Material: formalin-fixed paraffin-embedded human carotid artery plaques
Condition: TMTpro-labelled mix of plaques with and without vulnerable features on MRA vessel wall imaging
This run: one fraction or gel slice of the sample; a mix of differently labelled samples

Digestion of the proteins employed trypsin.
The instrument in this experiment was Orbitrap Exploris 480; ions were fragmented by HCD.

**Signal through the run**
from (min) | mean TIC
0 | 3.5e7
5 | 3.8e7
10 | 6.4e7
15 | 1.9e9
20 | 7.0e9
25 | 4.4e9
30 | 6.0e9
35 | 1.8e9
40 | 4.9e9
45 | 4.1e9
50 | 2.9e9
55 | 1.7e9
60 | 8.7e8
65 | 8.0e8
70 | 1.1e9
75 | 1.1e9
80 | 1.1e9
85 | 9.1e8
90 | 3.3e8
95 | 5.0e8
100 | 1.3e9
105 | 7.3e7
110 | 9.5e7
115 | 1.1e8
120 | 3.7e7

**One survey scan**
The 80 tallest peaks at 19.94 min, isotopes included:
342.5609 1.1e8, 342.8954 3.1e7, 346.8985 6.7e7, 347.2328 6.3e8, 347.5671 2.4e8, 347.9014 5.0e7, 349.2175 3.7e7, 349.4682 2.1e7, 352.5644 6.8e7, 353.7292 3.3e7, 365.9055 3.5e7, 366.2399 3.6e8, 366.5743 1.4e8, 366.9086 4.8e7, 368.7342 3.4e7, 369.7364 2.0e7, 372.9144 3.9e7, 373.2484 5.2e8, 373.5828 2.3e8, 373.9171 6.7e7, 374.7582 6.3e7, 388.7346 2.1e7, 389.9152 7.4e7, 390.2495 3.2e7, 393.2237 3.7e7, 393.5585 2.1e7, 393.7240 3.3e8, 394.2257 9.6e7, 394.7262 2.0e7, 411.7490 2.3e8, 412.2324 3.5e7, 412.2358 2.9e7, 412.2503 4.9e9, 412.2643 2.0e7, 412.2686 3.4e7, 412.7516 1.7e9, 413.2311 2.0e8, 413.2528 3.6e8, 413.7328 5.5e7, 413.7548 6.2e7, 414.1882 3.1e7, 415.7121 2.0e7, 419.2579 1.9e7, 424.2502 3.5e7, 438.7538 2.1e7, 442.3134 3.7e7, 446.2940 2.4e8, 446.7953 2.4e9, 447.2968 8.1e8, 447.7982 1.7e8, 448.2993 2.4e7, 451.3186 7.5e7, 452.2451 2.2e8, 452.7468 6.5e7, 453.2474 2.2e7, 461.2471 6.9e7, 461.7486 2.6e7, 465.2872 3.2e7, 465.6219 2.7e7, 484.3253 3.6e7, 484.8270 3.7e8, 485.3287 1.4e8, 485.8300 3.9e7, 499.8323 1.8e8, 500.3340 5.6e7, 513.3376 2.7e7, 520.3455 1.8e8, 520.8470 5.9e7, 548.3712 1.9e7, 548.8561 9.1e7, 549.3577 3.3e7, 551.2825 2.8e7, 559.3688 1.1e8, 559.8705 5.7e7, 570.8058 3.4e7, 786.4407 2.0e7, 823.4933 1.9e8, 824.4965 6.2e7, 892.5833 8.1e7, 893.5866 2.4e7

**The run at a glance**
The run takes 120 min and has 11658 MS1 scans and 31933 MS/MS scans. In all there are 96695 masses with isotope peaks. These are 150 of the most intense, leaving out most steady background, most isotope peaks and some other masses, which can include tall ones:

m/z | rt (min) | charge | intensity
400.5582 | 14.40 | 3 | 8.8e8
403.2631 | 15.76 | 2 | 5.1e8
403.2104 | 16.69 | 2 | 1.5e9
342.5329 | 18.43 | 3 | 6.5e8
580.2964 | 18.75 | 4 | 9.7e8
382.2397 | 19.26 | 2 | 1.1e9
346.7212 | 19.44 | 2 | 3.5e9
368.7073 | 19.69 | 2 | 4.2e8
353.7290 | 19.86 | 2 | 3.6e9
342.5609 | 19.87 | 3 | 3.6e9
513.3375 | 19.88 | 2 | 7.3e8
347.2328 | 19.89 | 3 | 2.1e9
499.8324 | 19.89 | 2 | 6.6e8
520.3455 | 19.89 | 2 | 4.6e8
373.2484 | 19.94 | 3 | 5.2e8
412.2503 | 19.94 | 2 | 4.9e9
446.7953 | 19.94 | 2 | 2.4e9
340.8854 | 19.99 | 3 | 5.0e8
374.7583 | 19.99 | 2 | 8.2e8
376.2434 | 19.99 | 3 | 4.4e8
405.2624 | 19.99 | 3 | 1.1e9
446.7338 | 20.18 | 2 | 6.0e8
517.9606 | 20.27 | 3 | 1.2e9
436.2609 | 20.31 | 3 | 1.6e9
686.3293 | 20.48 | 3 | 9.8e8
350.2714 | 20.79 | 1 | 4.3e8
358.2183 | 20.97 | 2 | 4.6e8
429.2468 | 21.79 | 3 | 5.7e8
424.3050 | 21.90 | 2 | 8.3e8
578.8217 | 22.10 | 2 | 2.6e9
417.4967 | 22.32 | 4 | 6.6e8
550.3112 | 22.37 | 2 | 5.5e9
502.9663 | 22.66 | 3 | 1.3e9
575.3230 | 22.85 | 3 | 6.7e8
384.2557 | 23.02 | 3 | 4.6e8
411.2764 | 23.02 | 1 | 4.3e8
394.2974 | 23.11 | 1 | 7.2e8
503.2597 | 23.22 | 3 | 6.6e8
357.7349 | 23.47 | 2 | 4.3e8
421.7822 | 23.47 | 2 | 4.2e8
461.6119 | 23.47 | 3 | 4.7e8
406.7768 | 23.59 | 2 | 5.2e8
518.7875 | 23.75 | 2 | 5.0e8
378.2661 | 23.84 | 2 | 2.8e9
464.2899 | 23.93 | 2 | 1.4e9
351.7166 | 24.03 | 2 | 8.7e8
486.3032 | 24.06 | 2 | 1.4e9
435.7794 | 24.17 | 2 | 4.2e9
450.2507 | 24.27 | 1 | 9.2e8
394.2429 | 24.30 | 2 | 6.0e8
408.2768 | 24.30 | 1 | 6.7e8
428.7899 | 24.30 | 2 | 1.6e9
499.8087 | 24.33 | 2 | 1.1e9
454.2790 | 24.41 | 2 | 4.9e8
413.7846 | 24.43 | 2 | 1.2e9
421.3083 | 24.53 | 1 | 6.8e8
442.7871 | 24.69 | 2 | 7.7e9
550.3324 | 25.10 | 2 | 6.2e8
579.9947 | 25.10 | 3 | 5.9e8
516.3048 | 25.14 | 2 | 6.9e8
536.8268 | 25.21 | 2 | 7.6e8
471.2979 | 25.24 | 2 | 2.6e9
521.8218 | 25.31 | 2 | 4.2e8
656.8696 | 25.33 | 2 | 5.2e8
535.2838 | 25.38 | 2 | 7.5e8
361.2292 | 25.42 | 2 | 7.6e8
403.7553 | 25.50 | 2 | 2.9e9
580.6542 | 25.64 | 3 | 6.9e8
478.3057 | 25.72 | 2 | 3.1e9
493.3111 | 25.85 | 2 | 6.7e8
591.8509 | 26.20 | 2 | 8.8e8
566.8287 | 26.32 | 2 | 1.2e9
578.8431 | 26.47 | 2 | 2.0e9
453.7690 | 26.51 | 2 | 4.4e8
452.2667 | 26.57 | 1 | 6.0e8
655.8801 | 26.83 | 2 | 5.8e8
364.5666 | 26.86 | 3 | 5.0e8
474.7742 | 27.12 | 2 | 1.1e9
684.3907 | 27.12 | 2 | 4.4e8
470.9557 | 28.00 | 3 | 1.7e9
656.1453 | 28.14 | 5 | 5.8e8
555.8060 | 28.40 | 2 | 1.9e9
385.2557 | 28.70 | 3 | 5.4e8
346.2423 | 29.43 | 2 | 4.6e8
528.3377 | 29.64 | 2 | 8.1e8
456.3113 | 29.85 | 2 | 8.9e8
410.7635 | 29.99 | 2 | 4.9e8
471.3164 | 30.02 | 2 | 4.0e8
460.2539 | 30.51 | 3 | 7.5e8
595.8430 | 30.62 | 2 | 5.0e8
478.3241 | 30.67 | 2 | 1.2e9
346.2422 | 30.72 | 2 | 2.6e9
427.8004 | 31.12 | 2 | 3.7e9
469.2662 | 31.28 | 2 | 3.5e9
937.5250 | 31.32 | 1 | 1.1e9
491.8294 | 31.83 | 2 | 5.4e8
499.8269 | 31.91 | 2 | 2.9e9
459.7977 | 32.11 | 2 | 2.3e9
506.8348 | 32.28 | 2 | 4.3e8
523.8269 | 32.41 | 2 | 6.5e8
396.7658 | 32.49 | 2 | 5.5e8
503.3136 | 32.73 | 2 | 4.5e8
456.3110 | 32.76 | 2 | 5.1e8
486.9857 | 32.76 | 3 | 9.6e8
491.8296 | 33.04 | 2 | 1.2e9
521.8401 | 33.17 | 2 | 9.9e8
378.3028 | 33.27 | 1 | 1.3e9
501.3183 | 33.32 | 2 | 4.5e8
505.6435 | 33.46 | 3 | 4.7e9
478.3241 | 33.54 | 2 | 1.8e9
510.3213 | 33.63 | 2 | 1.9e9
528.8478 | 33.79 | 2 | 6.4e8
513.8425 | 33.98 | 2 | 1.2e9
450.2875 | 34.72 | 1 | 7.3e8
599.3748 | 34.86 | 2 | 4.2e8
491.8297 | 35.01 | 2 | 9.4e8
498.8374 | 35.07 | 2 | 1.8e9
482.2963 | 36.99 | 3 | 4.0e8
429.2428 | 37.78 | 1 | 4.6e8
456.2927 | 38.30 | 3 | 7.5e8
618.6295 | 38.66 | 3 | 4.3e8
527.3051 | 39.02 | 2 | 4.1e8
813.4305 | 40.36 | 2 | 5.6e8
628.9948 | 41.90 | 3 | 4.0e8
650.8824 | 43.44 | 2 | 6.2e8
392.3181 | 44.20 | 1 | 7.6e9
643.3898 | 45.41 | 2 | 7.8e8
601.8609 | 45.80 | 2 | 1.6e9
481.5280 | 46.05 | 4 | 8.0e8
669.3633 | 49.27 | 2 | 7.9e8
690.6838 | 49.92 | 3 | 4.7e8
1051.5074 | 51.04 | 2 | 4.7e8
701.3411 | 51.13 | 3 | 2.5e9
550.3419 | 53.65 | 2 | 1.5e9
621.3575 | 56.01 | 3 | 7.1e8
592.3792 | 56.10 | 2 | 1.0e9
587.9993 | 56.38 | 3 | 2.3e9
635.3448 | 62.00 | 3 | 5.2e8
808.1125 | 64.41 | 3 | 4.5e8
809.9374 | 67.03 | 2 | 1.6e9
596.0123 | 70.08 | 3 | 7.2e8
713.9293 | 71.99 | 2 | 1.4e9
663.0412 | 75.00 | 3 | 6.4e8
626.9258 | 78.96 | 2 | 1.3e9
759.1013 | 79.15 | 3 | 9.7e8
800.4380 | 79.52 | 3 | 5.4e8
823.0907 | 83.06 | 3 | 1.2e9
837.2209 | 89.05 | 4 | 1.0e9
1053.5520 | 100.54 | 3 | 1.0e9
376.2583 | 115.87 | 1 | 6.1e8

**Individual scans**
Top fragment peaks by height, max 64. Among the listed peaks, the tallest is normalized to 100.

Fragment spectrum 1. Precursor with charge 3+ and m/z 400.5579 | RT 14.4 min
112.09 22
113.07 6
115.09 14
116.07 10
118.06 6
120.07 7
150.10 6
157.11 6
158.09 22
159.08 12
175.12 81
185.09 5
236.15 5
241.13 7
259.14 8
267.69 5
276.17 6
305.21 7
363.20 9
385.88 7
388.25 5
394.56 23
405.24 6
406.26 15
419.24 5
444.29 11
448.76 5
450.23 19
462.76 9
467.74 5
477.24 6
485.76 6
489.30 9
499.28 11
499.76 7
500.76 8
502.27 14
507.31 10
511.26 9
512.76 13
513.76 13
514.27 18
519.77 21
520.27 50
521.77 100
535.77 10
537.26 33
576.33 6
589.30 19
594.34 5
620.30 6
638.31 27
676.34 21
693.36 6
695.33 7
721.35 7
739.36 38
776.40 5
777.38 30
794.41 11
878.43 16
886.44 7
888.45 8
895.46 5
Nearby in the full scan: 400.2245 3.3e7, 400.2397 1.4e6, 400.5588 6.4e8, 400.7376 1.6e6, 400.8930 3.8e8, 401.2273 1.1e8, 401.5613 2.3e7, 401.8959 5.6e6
Likeliest peptide: [TMTpro]-TTSSSTRR (85%) or [TMTpro]-RTTSSSTR (10%)
Different peptides fit this precursor.
Source protein: Keratin, type II cytoskeletal 1 (KRT1, P04264) (or a close relative), a common contaminant
Fragment annotation under the best match:
112.09,immonium R-NH3
157.11,y1-H2O
158.09,y1-NH3
175.12,y1
305.21,whole tag
394.56,precursor-H2O+++
406.26,b1
489.30,b2-H2O
502.27,y4-NH3
507.31,b2
576.33,b3-H2O
589.30,y5-NH3
594.34,b3
676.34,y6-NH3
693.36,y6
776.40,y7-H2O
777.38,y7-NH3
794.41,y7

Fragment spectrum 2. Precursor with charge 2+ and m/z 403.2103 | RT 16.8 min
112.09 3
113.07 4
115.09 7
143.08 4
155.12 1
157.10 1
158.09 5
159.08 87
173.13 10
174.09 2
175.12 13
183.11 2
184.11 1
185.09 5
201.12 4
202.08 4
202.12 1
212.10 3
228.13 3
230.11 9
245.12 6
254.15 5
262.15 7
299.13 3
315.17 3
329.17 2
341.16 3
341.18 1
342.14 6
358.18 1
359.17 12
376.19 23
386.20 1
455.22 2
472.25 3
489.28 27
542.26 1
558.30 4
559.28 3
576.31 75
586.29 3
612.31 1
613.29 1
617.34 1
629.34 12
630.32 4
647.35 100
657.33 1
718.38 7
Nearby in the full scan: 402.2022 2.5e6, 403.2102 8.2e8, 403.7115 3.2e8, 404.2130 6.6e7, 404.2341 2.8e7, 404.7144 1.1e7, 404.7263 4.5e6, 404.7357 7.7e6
Likeliest peptide: SAASLNSR (99%)
Source protein: Serine protease 1 (PRSS1, P00760, Bos taurus), a common contaminant
Fragment annotation:
112.09,immonium R-NH3
115.09,int(AA-CO)
143.08,int(AA)
158.09,y1-NH3
159.08,b2
173.13,int(SL-CO)
174.09,int(NS-CO)
175.12,y1
183.11,int(SL-H2O)
201.12,int(SL)
202.08,int(NS)
202.12,a3
212.10,b3-H2O
228.13,int(LN)
230.11,b3
245.12,y2-NH3
262.15,y2
299.13,b4-H2O
315.17,int(SLN)
358.18,y3-H2O
359.17,y3-NH3
376.19,y3
386.20,int(ASLN)
472.25,y4-NH3
489.28,y4
558.30,y5-H2O
559.28,y5-NH3
576.31,y5
613.29,b7-H2O
629.34,y6-H2O
630.32,y6-NH3
647.35,y6
718.38,y7

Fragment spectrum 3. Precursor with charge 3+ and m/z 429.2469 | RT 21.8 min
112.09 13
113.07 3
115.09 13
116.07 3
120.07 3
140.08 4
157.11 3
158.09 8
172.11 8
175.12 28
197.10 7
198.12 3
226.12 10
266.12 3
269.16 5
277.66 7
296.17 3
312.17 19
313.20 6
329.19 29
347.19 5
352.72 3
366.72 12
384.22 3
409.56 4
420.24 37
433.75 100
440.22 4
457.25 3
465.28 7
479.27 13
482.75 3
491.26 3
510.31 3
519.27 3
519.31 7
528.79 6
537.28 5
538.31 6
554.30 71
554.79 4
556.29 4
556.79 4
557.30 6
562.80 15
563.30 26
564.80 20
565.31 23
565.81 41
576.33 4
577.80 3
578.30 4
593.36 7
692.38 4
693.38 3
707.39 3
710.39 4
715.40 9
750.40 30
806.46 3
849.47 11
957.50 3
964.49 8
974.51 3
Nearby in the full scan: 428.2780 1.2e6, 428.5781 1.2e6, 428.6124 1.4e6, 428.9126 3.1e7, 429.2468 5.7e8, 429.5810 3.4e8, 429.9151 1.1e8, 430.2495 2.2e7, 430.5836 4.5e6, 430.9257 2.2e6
Likeliest peptide: [TMTpro]-DVGRPQPGR (99%)
Source protein: Transgelin-2 (TAGLN2, P37802)
Fragment annotation:
112.09,immonium R-NH3
157.11,y1-H2O
158.09,y1-NH3
175.12,y1
198.12,int(PQ-CO)
226.12,int(PQ)
277.66,y5++
312.17,y3-NH3
313.20,int(VGR)
329.19,y3
347.19,y6-NH3++
366.72,b4++
384.22,y7++
420.24,b1
433.75,y8++
440.22,y4-NH3
457.25,y4
479.27,b6++
519.31,b2
537.28,y5-NH3
554.30,y5
576.33,b3
693.38,y6-NH3
715.40,b4-NH3
750.40,y7-NH3
849.47,y8-NH3

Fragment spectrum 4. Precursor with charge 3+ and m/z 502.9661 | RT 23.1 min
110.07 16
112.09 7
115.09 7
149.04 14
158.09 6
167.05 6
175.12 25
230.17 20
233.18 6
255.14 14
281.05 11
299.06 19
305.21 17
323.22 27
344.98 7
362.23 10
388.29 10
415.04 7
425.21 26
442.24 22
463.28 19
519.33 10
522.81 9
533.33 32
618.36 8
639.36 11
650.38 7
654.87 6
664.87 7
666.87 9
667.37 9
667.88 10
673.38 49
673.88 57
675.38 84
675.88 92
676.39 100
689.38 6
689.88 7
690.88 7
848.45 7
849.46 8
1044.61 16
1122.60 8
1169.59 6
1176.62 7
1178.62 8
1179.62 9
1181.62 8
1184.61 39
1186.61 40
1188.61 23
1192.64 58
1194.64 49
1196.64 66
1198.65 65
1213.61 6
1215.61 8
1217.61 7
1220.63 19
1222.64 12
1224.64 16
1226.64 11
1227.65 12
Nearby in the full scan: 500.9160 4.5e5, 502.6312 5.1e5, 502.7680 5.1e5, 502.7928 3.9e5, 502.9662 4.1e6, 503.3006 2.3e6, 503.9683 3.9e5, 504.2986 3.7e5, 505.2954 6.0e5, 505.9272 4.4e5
Likeliest peptide: [TMTpro]-GTPGEK[TMTpro]GPR (90%)
Source protein: Collagen alpha-1(XVI) chain (COL16A1, Q07092)
Fragment annotation:
112.09,immonium R-NH3
158.09,y1-NH3
175.12,y1
255.14,y2-NH3
305.21,whole tag
362.23,b1
463.28,b2
522.81,y7++
618.36,b7++
1044.61,y7

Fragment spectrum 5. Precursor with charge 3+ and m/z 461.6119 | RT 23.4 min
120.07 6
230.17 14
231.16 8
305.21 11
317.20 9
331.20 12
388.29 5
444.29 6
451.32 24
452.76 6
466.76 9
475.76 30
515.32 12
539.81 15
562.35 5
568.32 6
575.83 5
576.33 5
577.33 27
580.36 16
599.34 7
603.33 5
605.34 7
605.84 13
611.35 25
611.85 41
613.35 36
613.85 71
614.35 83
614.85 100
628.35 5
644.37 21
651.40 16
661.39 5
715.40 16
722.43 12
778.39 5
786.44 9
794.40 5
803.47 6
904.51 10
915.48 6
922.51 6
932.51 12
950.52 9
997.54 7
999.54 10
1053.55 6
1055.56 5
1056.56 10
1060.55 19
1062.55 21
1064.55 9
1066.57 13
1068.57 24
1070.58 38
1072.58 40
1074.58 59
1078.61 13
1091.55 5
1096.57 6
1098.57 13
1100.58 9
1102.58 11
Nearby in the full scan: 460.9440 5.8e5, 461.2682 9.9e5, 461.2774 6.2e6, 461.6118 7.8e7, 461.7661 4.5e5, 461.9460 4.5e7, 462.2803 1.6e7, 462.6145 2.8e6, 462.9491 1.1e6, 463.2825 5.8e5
Likeliest peptide: [TMTpro]-RAEAAEK[TMTpro] (99%)
Source protein: Caldesmon (CALD1, Q05682) (or a close relative)
Fragment annotation:
231.16,b1++
305.21,whole tag
331.20,b3++
451.32,y1
466.76,b6++
515.32,b2-NH3
562.35,y2-H2O
580.36,y2
644.37,b3-NH3
651.40,y3
661.39,b3
715.40,b4-NH3
722.43,y4
786.44,b5-NH3
803.47,b5
904.51,a6
915.48,b6-NH3
922.51,y6
932.51,b6

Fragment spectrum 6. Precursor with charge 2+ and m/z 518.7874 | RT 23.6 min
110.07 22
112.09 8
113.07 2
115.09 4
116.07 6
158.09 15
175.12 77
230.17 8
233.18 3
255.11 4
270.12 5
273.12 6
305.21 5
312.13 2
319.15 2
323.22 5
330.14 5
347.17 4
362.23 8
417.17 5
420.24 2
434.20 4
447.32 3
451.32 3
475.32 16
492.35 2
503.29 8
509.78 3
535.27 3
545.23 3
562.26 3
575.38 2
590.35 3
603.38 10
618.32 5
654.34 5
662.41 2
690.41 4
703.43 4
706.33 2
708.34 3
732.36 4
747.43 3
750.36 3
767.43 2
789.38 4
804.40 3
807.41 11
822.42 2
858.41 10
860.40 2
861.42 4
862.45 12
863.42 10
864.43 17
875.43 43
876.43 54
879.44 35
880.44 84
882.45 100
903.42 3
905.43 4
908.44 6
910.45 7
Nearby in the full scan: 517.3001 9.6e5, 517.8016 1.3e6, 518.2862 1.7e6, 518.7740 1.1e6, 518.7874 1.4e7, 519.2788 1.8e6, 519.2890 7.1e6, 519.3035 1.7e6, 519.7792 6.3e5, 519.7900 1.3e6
Likeliest peptide: [TMTpro]-GLQSGDR (99%)
Source protein: Amine oxidase [copper-containing] 3 (AOC3, Q16853)
Fragment annotation:
112.09,immonium R-NH3
158.09,y1-NH3
175.12,y1
273.12,y2-NH3
305.21,whole tag
330.14,y3-NH3
347.17,y3
362.23,b1
417.17,y4-NH3
434.20,y4
447.32,a2
475.32,b2
509.78,precursor-H2O++
545.23,y5-NH3
562.26,y5
575.38,a3
603.38,b3
662.41,a4
690.41,b4
747.43,b5
862.45,b6

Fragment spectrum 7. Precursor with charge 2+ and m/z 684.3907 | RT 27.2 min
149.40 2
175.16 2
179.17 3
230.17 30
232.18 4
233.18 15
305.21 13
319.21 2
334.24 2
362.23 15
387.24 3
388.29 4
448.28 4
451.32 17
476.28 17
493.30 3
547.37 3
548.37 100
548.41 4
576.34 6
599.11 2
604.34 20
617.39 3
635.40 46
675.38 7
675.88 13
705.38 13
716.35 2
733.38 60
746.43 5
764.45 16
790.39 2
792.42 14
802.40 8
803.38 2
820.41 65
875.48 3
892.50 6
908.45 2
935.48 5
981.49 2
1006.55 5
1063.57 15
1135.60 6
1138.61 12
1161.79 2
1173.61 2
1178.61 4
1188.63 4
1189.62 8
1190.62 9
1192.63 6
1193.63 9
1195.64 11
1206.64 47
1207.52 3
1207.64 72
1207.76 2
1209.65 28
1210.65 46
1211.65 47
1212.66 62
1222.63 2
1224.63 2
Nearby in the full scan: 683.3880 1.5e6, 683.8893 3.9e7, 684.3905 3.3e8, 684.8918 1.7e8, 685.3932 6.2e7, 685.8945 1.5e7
Likeliest peptide: [TMTpro]-GNQESPK[TMTpro] (99%)
Source protein: Fibronectin (FN1, P02751)
Fragment annotation:
305.21,whole tag
334.24,a1
362.23,b1
448.28,a2
451.32,y1
476.28,b2
548.37,y2
576.34,a3
604.34,b3
617.39,y3-H2O
635.40,y3
675.38,precursor-H2O++
675.88,precursor-NH3++
705.38,a4
716.35,b4-NH3
733.38,b4
746.43,y4-H2O
764.45,y4
792.42,a5
802.40,b5-H2O
803.38,b5-NH3
820.41,b5
875.48,y5-NH3
892.50,y5
1006.55,y6

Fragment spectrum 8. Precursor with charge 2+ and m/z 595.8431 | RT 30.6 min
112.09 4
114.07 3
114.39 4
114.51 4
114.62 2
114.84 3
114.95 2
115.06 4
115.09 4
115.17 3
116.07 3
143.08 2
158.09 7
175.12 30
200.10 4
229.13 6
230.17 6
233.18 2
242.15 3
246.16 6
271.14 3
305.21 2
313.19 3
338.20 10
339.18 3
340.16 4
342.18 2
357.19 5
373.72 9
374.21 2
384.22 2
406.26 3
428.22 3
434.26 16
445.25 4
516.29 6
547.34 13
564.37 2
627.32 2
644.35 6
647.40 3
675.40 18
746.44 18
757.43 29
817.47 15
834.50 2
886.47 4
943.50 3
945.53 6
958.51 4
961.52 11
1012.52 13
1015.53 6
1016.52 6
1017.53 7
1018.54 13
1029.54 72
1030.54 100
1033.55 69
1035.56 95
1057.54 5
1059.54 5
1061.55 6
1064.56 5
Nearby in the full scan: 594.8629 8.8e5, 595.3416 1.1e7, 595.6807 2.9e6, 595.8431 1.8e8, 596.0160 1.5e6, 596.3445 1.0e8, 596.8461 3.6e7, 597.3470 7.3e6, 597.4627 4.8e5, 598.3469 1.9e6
Likeliest peptide: [TMTpro]-ELQAAQAR (99%)
Source protein: Apolipoprotein E (APOE, P02649) (or a close relative)
Fragment annotation:
112.09,immonium R-NH3
158.09,y1-NH3
175.12,y1
229.13,y2-NH3
246.16,y2
271.14,int(QAA)
305.21,whole tag
313.19,int(LQA)
342.18,int(AAQA)
357.19,y3-NH3
374.21,y3
384.22,int(LQAA)
406.26,a1
428.22,y4-NH3
434.26,b1
445.25,y4
516.29,y5
547.34,b2
627.32,y6-NH3
644.35,y6
647.40,a3
675.40,b3
746.44,b4
757.43,y7
817.47,b5
945.53,b6

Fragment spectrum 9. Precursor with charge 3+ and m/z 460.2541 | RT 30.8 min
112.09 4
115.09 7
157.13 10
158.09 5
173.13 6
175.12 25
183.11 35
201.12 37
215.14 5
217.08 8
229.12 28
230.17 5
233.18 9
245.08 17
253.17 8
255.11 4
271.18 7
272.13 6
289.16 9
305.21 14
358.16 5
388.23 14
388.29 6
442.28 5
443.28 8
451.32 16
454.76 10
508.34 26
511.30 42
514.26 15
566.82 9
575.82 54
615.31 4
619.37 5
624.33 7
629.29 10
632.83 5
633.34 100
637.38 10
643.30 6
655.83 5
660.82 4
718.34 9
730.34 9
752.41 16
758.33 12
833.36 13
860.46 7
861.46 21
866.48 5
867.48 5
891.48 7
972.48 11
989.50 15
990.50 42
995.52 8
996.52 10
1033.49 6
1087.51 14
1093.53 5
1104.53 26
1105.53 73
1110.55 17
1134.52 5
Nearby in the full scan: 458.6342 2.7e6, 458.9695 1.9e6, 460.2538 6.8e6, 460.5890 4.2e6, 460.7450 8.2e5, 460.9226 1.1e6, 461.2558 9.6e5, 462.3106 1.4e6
Likeliest peptide: LDELRDEGK[TMTpro] (99%)
Source protein: Albumin (ALB, P02768)
Fragment annotation:
112.09,immonium R-NH3
201.12,a2
229.12,b2
305.21,whole tag
358.16,b3
451.32,y1
454.76,y5++
508.34,y2
511.30,y6++
514.26,int(DELR)
566.82,y7-H2O++
575.82,y7++
619.37,y3-H2O
624.33,y8-H2O++
633.34,y8++
637.38,y3
752.41,y4
891.48,y5-NH3

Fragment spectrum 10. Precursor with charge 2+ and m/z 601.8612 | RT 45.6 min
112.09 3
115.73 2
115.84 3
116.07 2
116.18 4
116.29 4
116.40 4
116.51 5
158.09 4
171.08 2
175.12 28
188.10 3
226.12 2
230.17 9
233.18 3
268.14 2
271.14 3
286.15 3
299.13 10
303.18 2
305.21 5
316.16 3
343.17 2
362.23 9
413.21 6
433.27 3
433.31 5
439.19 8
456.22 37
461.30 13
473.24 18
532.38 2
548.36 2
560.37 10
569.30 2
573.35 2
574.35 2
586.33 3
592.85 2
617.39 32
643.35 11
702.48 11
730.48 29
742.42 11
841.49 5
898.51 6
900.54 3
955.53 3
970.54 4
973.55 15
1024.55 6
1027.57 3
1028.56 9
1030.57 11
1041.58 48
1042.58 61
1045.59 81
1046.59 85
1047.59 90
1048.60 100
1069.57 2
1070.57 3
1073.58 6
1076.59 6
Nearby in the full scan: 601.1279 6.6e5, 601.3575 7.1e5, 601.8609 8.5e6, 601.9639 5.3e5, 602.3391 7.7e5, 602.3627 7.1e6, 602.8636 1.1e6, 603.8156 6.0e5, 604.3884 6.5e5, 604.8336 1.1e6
Likeliest peptide: [TMTpro]-GVVGLP[Oxidation]GQR (75%) or anything else (25%)
Source protein: Collagen alpha-1(I) chain (COL1A1, P02452), if the peptide is right
Fragment annotation:
112.09,immonium R-NH3
158.09,y1-NH3
175.12,y1
286.15,y2-NH3
299.13,int(P[Oxidation]GQ)
303.18,y2
305.21,whole tag
343.17,y3-NH3
362.23,b1
433.31,a2
456.22,y4-NH3
461.30,b2
473.24,y4
532.38,a3
560.37,b3
569.30,y5-NH3
586.33,y5
592.85,precursor-H2O++
617.39,b4
643.35,y6
702.48,a5
730.48,b5
742.42,y7
841.49,y8
900.54,b7

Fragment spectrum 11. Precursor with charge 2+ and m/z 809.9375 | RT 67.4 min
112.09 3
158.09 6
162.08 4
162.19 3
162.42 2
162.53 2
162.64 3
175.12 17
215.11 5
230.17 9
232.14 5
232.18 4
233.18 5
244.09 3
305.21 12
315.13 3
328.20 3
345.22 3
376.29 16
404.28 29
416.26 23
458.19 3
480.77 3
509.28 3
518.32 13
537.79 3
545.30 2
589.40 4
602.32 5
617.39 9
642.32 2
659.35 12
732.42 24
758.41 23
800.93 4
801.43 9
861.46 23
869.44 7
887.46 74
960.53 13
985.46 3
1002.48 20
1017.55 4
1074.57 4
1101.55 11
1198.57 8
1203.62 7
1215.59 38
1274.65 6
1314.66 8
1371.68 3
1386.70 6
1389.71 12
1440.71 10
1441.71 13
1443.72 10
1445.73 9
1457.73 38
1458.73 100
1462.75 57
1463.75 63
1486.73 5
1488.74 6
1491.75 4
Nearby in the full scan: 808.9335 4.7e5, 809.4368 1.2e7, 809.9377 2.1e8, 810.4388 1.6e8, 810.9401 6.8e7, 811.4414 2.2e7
Likeliest peptide: [TMTpro]-VNVDEVGGEALGR (99%)
Source protein: Hemoglobin subunit beta (HBB, P68871) (or a close relative)
Fragment annotation:
112.09,immonium R-NH3
158.09,y1-NH3
175.12,y1
215.11,y2-NH3
232.14,y2
244.09,int(GGE)
305.21,whole tag
315.13,int(GGEA)
328.20,y3-NH3
345.22,y3
376.29,a1
404.28,b1
416.26,y4
458.19,int(NVDE)
518.32,b2
545.30,y5
589.40,a3
602.32,y6
617.39,b3
642.32,y7-NH3
659.35,y7
732.42,b4
758.41,y8
800.93,precursor-H2O++
801.43,precursor-NH3++
861.46,b5
869.44,y9-H2O
887.46,y9
960.53,b6
985.46,y10-NH3
1002.48,y10
1017.55,b7
1074.57,b8
1101.55,y11
1198.57,y12-NH3
1203.62,b9
1215.59,y12
1274.65,b10

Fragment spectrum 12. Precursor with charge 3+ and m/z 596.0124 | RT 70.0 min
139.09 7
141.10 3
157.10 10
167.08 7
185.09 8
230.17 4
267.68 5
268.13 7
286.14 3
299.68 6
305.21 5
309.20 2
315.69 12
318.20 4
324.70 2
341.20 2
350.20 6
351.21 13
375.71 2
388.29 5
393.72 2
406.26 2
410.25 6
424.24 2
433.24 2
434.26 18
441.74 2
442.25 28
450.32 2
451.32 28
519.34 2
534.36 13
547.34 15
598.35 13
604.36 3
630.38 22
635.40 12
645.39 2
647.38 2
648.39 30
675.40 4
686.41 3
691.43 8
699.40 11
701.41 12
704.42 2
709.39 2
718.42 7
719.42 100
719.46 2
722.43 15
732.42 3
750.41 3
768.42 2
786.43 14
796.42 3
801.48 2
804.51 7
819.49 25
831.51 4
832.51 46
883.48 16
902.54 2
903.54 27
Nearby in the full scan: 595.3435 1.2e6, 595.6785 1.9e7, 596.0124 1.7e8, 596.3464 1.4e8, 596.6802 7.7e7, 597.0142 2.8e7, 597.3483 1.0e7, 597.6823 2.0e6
Likeliest peptide: [TMTpro]-EITALAPSTM[Oxidation]K[TMTpro] (99%)
Source protein: Actin, cytoplasmic 1 (ACTB, P60709) (or a close relative)
Fragment annotation:
157.10,int(PS-CO)
167.08,int(PS-H2O)
185.09,int(PS)
267.68,y2-CH4SO++
268.13,int(PST-H2O)
286.14,int(PST)
299.68,y2++
305.21,whole tag
318.20,y3-CH4SO++
341.20,y3-H2O++
350.20,y3++
393.72,y4++
406.26,a1
410.25,y5-CH4SO++
433.24,y5-H2O++
434.26,b1
442.25,y5++
451.32,y1
519.34,a2
534.36,y2-CH4SO
547.34,b2
598.35,y2
630.38,b3-H2O
635.40,y3-CH4SO
648.39,b3
691.43,a4
699.40,y3
701.41,b4-H2O
719.42,b4
722.43,y4-CH4SO
768.42,y4-H2O
786.43,y4
804.51,a5
819.49,y5-CH4SO
832.51,b5
883.48,y5
903.54,b6

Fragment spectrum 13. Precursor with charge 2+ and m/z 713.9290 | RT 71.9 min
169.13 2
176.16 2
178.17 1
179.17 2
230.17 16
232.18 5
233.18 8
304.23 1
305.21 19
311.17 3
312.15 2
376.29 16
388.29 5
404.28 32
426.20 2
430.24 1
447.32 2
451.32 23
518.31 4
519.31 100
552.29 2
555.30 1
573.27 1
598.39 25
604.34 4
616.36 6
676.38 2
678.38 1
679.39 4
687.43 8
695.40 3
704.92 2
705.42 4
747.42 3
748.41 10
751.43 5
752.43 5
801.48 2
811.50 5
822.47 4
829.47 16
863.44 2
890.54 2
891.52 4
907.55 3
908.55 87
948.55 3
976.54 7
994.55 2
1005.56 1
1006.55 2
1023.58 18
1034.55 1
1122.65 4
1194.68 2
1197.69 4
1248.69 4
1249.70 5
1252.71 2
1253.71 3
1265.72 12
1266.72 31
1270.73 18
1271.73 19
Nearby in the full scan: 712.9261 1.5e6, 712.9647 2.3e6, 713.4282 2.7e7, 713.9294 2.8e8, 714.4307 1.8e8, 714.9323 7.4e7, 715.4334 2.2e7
Likeliest peptide: [TMTpro]-VDPVNFK[TMTpro] (95%)
Source protein: Hemoglobin subunit alpha (HBA1, P69905) (or a close relative)
Fragment annotation:
305.21,whole tag
311.17,int(PVN)
312.15,int(DPV)
376.29,a1
404.28,b1
426.20,int(DPVN)
451.32,y1
519.31,b2
598.39,y2
616.36,b3
695.40,y3-NH3
704.92,precursor-H2O++
705.42,precursor-NH3++
801.48,a5
811.50,y4
829.47,b5
891.52,y5-NH3
908.55,y5
948.55,a6
976.54,b6
1005.56,y6-H2O
1006.55,y6-NH3
1023.58,y6

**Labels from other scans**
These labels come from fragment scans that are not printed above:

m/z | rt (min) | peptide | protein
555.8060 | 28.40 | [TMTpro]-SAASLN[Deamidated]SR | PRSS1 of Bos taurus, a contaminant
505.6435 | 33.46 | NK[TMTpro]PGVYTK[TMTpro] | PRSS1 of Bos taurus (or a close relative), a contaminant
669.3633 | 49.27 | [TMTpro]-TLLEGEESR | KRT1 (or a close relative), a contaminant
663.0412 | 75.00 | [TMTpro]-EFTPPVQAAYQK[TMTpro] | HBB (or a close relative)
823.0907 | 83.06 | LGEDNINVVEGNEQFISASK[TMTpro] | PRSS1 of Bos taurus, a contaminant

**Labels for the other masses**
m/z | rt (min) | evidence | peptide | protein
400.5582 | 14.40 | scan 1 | [TMTpro]-TTSSSTRR | KRT1 (or a close relative), a contaminant
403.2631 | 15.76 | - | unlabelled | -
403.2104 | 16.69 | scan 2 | SAASLNSR | PRSS1 of Bos taurus, a contaminant
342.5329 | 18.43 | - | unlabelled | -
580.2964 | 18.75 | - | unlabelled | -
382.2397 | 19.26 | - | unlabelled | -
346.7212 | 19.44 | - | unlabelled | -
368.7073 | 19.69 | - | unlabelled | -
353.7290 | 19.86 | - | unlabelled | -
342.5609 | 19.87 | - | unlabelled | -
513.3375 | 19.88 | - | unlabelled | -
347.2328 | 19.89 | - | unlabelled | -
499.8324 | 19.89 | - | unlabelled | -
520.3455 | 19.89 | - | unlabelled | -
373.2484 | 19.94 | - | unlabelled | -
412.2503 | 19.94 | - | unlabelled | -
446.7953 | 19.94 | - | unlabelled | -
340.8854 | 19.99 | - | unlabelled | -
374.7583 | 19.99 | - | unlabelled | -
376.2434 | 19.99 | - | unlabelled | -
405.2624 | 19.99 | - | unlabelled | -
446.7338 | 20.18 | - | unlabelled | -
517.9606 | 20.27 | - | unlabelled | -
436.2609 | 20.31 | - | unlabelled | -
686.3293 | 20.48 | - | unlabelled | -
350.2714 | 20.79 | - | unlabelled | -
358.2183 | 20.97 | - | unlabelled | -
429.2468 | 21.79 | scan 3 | [TMTpro]-DVGRPQPGR | TAGLN2
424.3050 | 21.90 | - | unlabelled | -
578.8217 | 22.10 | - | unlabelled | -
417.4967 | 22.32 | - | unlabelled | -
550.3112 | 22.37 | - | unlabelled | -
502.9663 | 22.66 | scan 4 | [TMTpro]-GTPGEK[TMTpro]GPR | COL16A1
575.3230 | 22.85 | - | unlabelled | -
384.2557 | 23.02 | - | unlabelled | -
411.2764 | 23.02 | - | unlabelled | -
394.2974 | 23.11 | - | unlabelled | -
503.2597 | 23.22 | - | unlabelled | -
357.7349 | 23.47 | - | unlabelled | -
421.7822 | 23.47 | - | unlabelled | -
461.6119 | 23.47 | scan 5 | [TMTpro]-RAEAAEK[TMTpro] | CALD1 (or a close relative)
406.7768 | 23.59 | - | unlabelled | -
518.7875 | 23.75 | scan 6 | [TMTpro]-GLQSGDR | AOC3
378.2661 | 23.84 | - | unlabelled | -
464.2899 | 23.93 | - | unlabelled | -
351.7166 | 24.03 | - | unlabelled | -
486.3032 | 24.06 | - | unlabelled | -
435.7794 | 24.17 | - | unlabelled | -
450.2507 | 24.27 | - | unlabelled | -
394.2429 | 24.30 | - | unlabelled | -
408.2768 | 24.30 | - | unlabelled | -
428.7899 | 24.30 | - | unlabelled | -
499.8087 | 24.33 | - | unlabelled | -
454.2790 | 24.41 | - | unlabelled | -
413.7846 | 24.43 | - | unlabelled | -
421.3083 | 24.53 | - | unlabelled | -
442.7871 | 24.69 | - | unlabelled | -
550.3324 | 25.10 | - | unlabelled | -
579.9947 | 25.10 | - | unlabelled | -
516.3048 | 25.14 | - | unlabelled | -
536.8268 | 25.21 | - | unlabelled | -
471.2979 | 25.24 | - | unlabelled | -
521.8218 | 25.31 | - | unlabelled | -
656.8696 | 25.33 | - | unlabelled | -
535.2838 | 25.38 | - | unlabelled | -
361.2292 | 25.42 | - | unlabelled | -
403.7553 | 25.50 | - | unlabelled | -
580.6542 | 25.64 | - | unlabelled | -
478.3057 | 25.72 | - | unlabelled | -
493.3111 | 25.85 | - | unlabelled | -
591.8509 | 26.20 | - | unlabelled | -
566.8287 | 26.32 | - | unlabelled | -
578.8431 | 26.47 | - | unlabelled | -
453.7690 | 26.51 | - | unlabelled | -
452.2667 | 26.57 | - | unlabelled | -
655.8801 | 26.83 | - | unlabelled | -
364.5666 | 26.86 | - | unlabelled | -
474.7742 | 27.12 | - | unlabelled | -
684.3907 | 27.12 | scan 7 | [TMTpro]-GNQESPK[TMTpro] | FN1
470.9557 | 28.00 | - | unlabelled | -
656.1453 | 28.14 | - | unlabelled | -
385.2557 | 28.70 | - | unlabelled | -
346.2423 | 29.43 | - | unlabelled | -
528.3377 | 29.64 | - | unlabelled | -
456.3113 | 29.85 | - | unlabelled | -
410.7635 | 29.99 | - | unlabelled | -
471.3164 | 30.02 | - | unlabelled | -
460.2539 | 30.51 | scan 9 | LDELRDEGK[TMTpro] | ALB
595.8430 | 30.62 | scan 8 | [TMTpro]-ELQAAQAR | APOE (or a close relative)
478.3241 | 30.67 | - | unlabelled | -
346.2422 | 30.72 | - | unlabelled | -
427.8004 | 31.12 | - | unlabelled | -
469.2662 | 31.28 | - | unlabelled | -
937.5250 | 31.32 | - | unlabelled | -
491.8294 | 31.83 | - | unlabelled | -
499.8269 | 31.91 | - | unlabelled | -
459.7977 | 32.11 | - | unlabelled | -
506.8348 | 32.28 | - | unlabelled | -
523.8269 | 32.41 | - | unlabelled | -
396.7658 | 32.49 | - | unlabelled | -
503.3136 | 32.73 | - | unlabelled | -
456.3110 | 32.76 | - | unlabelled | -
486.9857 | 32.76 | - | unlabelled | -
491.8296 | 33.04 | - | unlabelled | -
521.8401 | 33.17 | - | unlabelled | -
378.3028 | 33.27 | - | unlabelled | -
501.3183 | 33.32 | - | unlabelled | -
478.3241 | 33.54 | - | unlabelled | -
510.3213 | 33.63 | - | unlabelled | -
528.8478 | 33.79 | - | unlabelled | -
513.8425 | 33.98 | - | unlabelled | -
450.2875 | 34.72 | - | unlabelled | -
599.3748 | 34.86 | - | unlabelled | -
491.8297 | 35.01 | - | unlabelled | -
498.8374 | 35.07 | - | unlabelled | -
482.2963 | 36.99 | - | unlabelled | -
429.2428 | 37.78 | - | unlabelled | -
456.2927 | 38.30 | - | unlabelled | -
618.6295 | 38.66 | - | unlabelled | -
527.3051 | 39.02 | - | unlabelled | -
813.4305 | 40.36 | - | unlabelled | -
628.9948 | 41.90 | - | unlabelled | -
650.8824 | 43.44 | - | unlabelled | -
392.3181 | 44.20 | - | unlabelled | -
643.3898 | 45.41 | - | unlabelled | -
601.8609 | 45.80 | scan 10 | [TMTpro]-GVVGLP[Oxidation]GQR (uncertain) | COL1A1, if the peptide is right
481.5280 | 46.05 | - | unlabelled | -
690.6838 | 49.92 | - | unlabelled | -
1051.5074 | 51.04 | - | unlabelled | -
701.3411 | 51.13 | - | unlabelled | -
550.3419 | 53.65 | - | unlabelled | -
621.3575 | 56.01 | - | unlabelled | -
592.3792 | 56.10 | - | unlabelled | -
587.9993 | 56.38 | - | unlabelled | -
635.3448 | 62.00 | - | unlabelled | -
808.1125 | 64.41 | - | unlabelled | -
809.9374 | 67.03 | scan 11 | [TMTpro]-VNVDEVGGEALGR | HBB (or a close relative)
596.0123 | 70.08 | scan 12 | [TMTpro]-EITALAPSTM[Oxidation]K[TMTpro] | ACTB (or a close relative)
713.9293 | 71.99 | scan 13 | [TMTpro]-VDPVNFK[TMTpro] | HBA1 (or a close relative)
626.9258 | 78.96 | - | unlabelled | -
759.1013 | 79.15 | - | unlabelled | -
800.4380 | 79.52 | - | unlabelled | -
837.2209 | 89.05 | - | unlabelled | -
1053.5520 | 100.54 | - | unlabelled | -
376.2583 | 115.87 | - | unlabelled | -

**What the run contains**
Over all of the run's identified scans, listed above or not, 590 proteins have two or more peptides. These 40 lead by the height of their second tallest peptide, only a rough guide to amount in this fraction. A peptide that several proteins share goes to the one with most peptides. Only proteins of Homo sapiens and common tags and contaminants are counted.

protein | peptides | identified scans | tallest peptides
Serine protease 1 (PRSS1, P00760, Bos taurus), a common contaminant | 31 | 139 | 4.7e9 1.9e9 1.2e9
Keratin, type II cytoskeletal 1 (KRT1, P04264), a common contaminant | 32 | 45 | 1.1e9 8.8e8 7.9e8
Actin, cytoplasmic 1 (ACTB, P60709) | 28 | 56 | 2.2e9 7.2e8 3.2e8
Hemoglobin subunit beta (HBB, P68871) | 13 | 27 | 1.6e9 6.4e8 5.0e8
Hemoglobin subunit alpha (HBA1, P69905) | 12 | 27 | 1.4e9 4.0e8 1.8e8
Fibrinogen alpha chain (FGA, P02671) | 30 | 60 | 3.5e8 3.4e8 1.6e8
Filamin-A (FLNA, P21333) | 65 | 86 | 5.9e8 3.2e8 4.0e7
Collagen alpha-1(III) chain (COL3A1, P02461) | 19 | 29 | 3.4e8 2.8e8 4.9e7
Caldesmon (CALD1, Q05682) | 16 | 18 | 4.7e8 2.3e8 2.3e7
Keratin, type I cytoskeletal 9 (KRT9, P35527), a common contaminant | 24 | 31 | 2.8e8 2.2e8 2.5e7
Vimentin (VIM, P08670) | 46 | 96 | 3.8e8 2.1e8 1.6e8
Collagen alpha-1(I) chain (COL1A1, P02452) | 41 | 64 | 1.6e9 1.9e8 1.6e8
Albumin (ALB, P02768) | 55 | 88 | 7.5e8 1.8e8 1.2e8
Fibronectin (FN1, P02751) | 53 | 84 | 4.4e8 1.8e8 1.7e8
Vitronectin (VTN, P04004) | 14 | 37 | 1.7e8 1.3e8 4.5e7
Keratin, type I cytoskeletal 10 (KRT10, P13645), a common contaminant | 20 | 30 | 2.7e8 1.3e8 3.0e7
Prelamin-A/C (LMNA, P02545) | 13 | 17 | 1.4e8 1.1e8 5.0e7
Collagen alpha-2(I) chain (COL1A2, P08123) | 28 | 37 | 1.3e8 1.0e8 4.4e7
Collagen alpha-3(VI) chain (COL6A3, P12111) | 77 | 97 | 1.8e8 9.5e7 9.0e7
Apolipoprotein A-I (APOA1, P02647) | 17 | 22 | 3.7e8 9.0e7 7.8e7
Fibrinogen beta chain (FGB, P02675) | 26 | 40 | 2.3e8 8.8e7 3.4e7
Fibrinogen gamma chain (FGG, P02679) | 25 | 43 | 2.0e8 7.8e7 4.9e7
Annexin A2 (ANXA2, P07355) | 8 | 14 | 7.8e7 7.0e7 2.6e7
Apolipoprotein B-100 (APOB, P04114) | 78 | 91 | 7.3e7 6.9e7 5.2e7
Gelsolin (GSN, P06396) | 16 | 17 | 7.5e7 6.9e7 4.4e7
Amine oxidase [copper-containing] 3 (AOC3, Q16853) | 7 | 10 | 5.0e8 5.1e7 1.6e7
Myosin-11 (MYH11, P35749) | 63 | 80 | 5.3e7 4.9e7 3.4e7
Complement component C9 (C9, P02748) | 16 | 24 | 2.2e8 4.7e7 4.0e7
Immunoglobulin mu heavy chain (P0DOX6) | 16 | 24 | 7.7e7 4.4e7 2.1e7
Histone H1.4 (H1-4, P10412) (or a close relative) | 5 | 6 | 1.0e8 4.2e7 1.4e7
Keratin, type II cytoskeletal 2 epidermal (KRT2, P35908), a common contaminant | 20 | 22 | 5.6e7 4.1e7 1.9e7
Plasminogen (PLG, P00747) | 11 | 12 | 1.0e8 3.8e7 2.5e7
Collagen alpha-2(IV) chain (COL4A2, P08572) | 7 | 10 | 5.9e7 3.7e7 7.9e6
Collagen alpha-1(VI) chain (COL6A1, P12109) | 18 | 24 | 3.2e8 3.5e7 1.1e7
Annexin A5 (ANXA5, P08758) | 5 | 8 | 4.0e7 3.2e7 1.8e6
Complement C3 (C3, P01024) | 34 | 49 | 4.3e7 2.9e7 1.8e7
Talin-1 (TLN1, Q9Y490) | 20 | 24 | 1.1e8 2.8e7 1.2e7
Keratin, type I cytoskeletal 14 (KRT14, P02533), a common contaminant | 12 | 13 | 6.3e7 2.7e7 8.6e6
Tropomyosin alpha-1 chain (TPM1, P09493) | 5 | 6 | 7.0e7 2.5e7 2.9e6
Myosin-9 (MYH9, P35579) | 48 | 60 | 4.0e7 2.4e7 1.4e7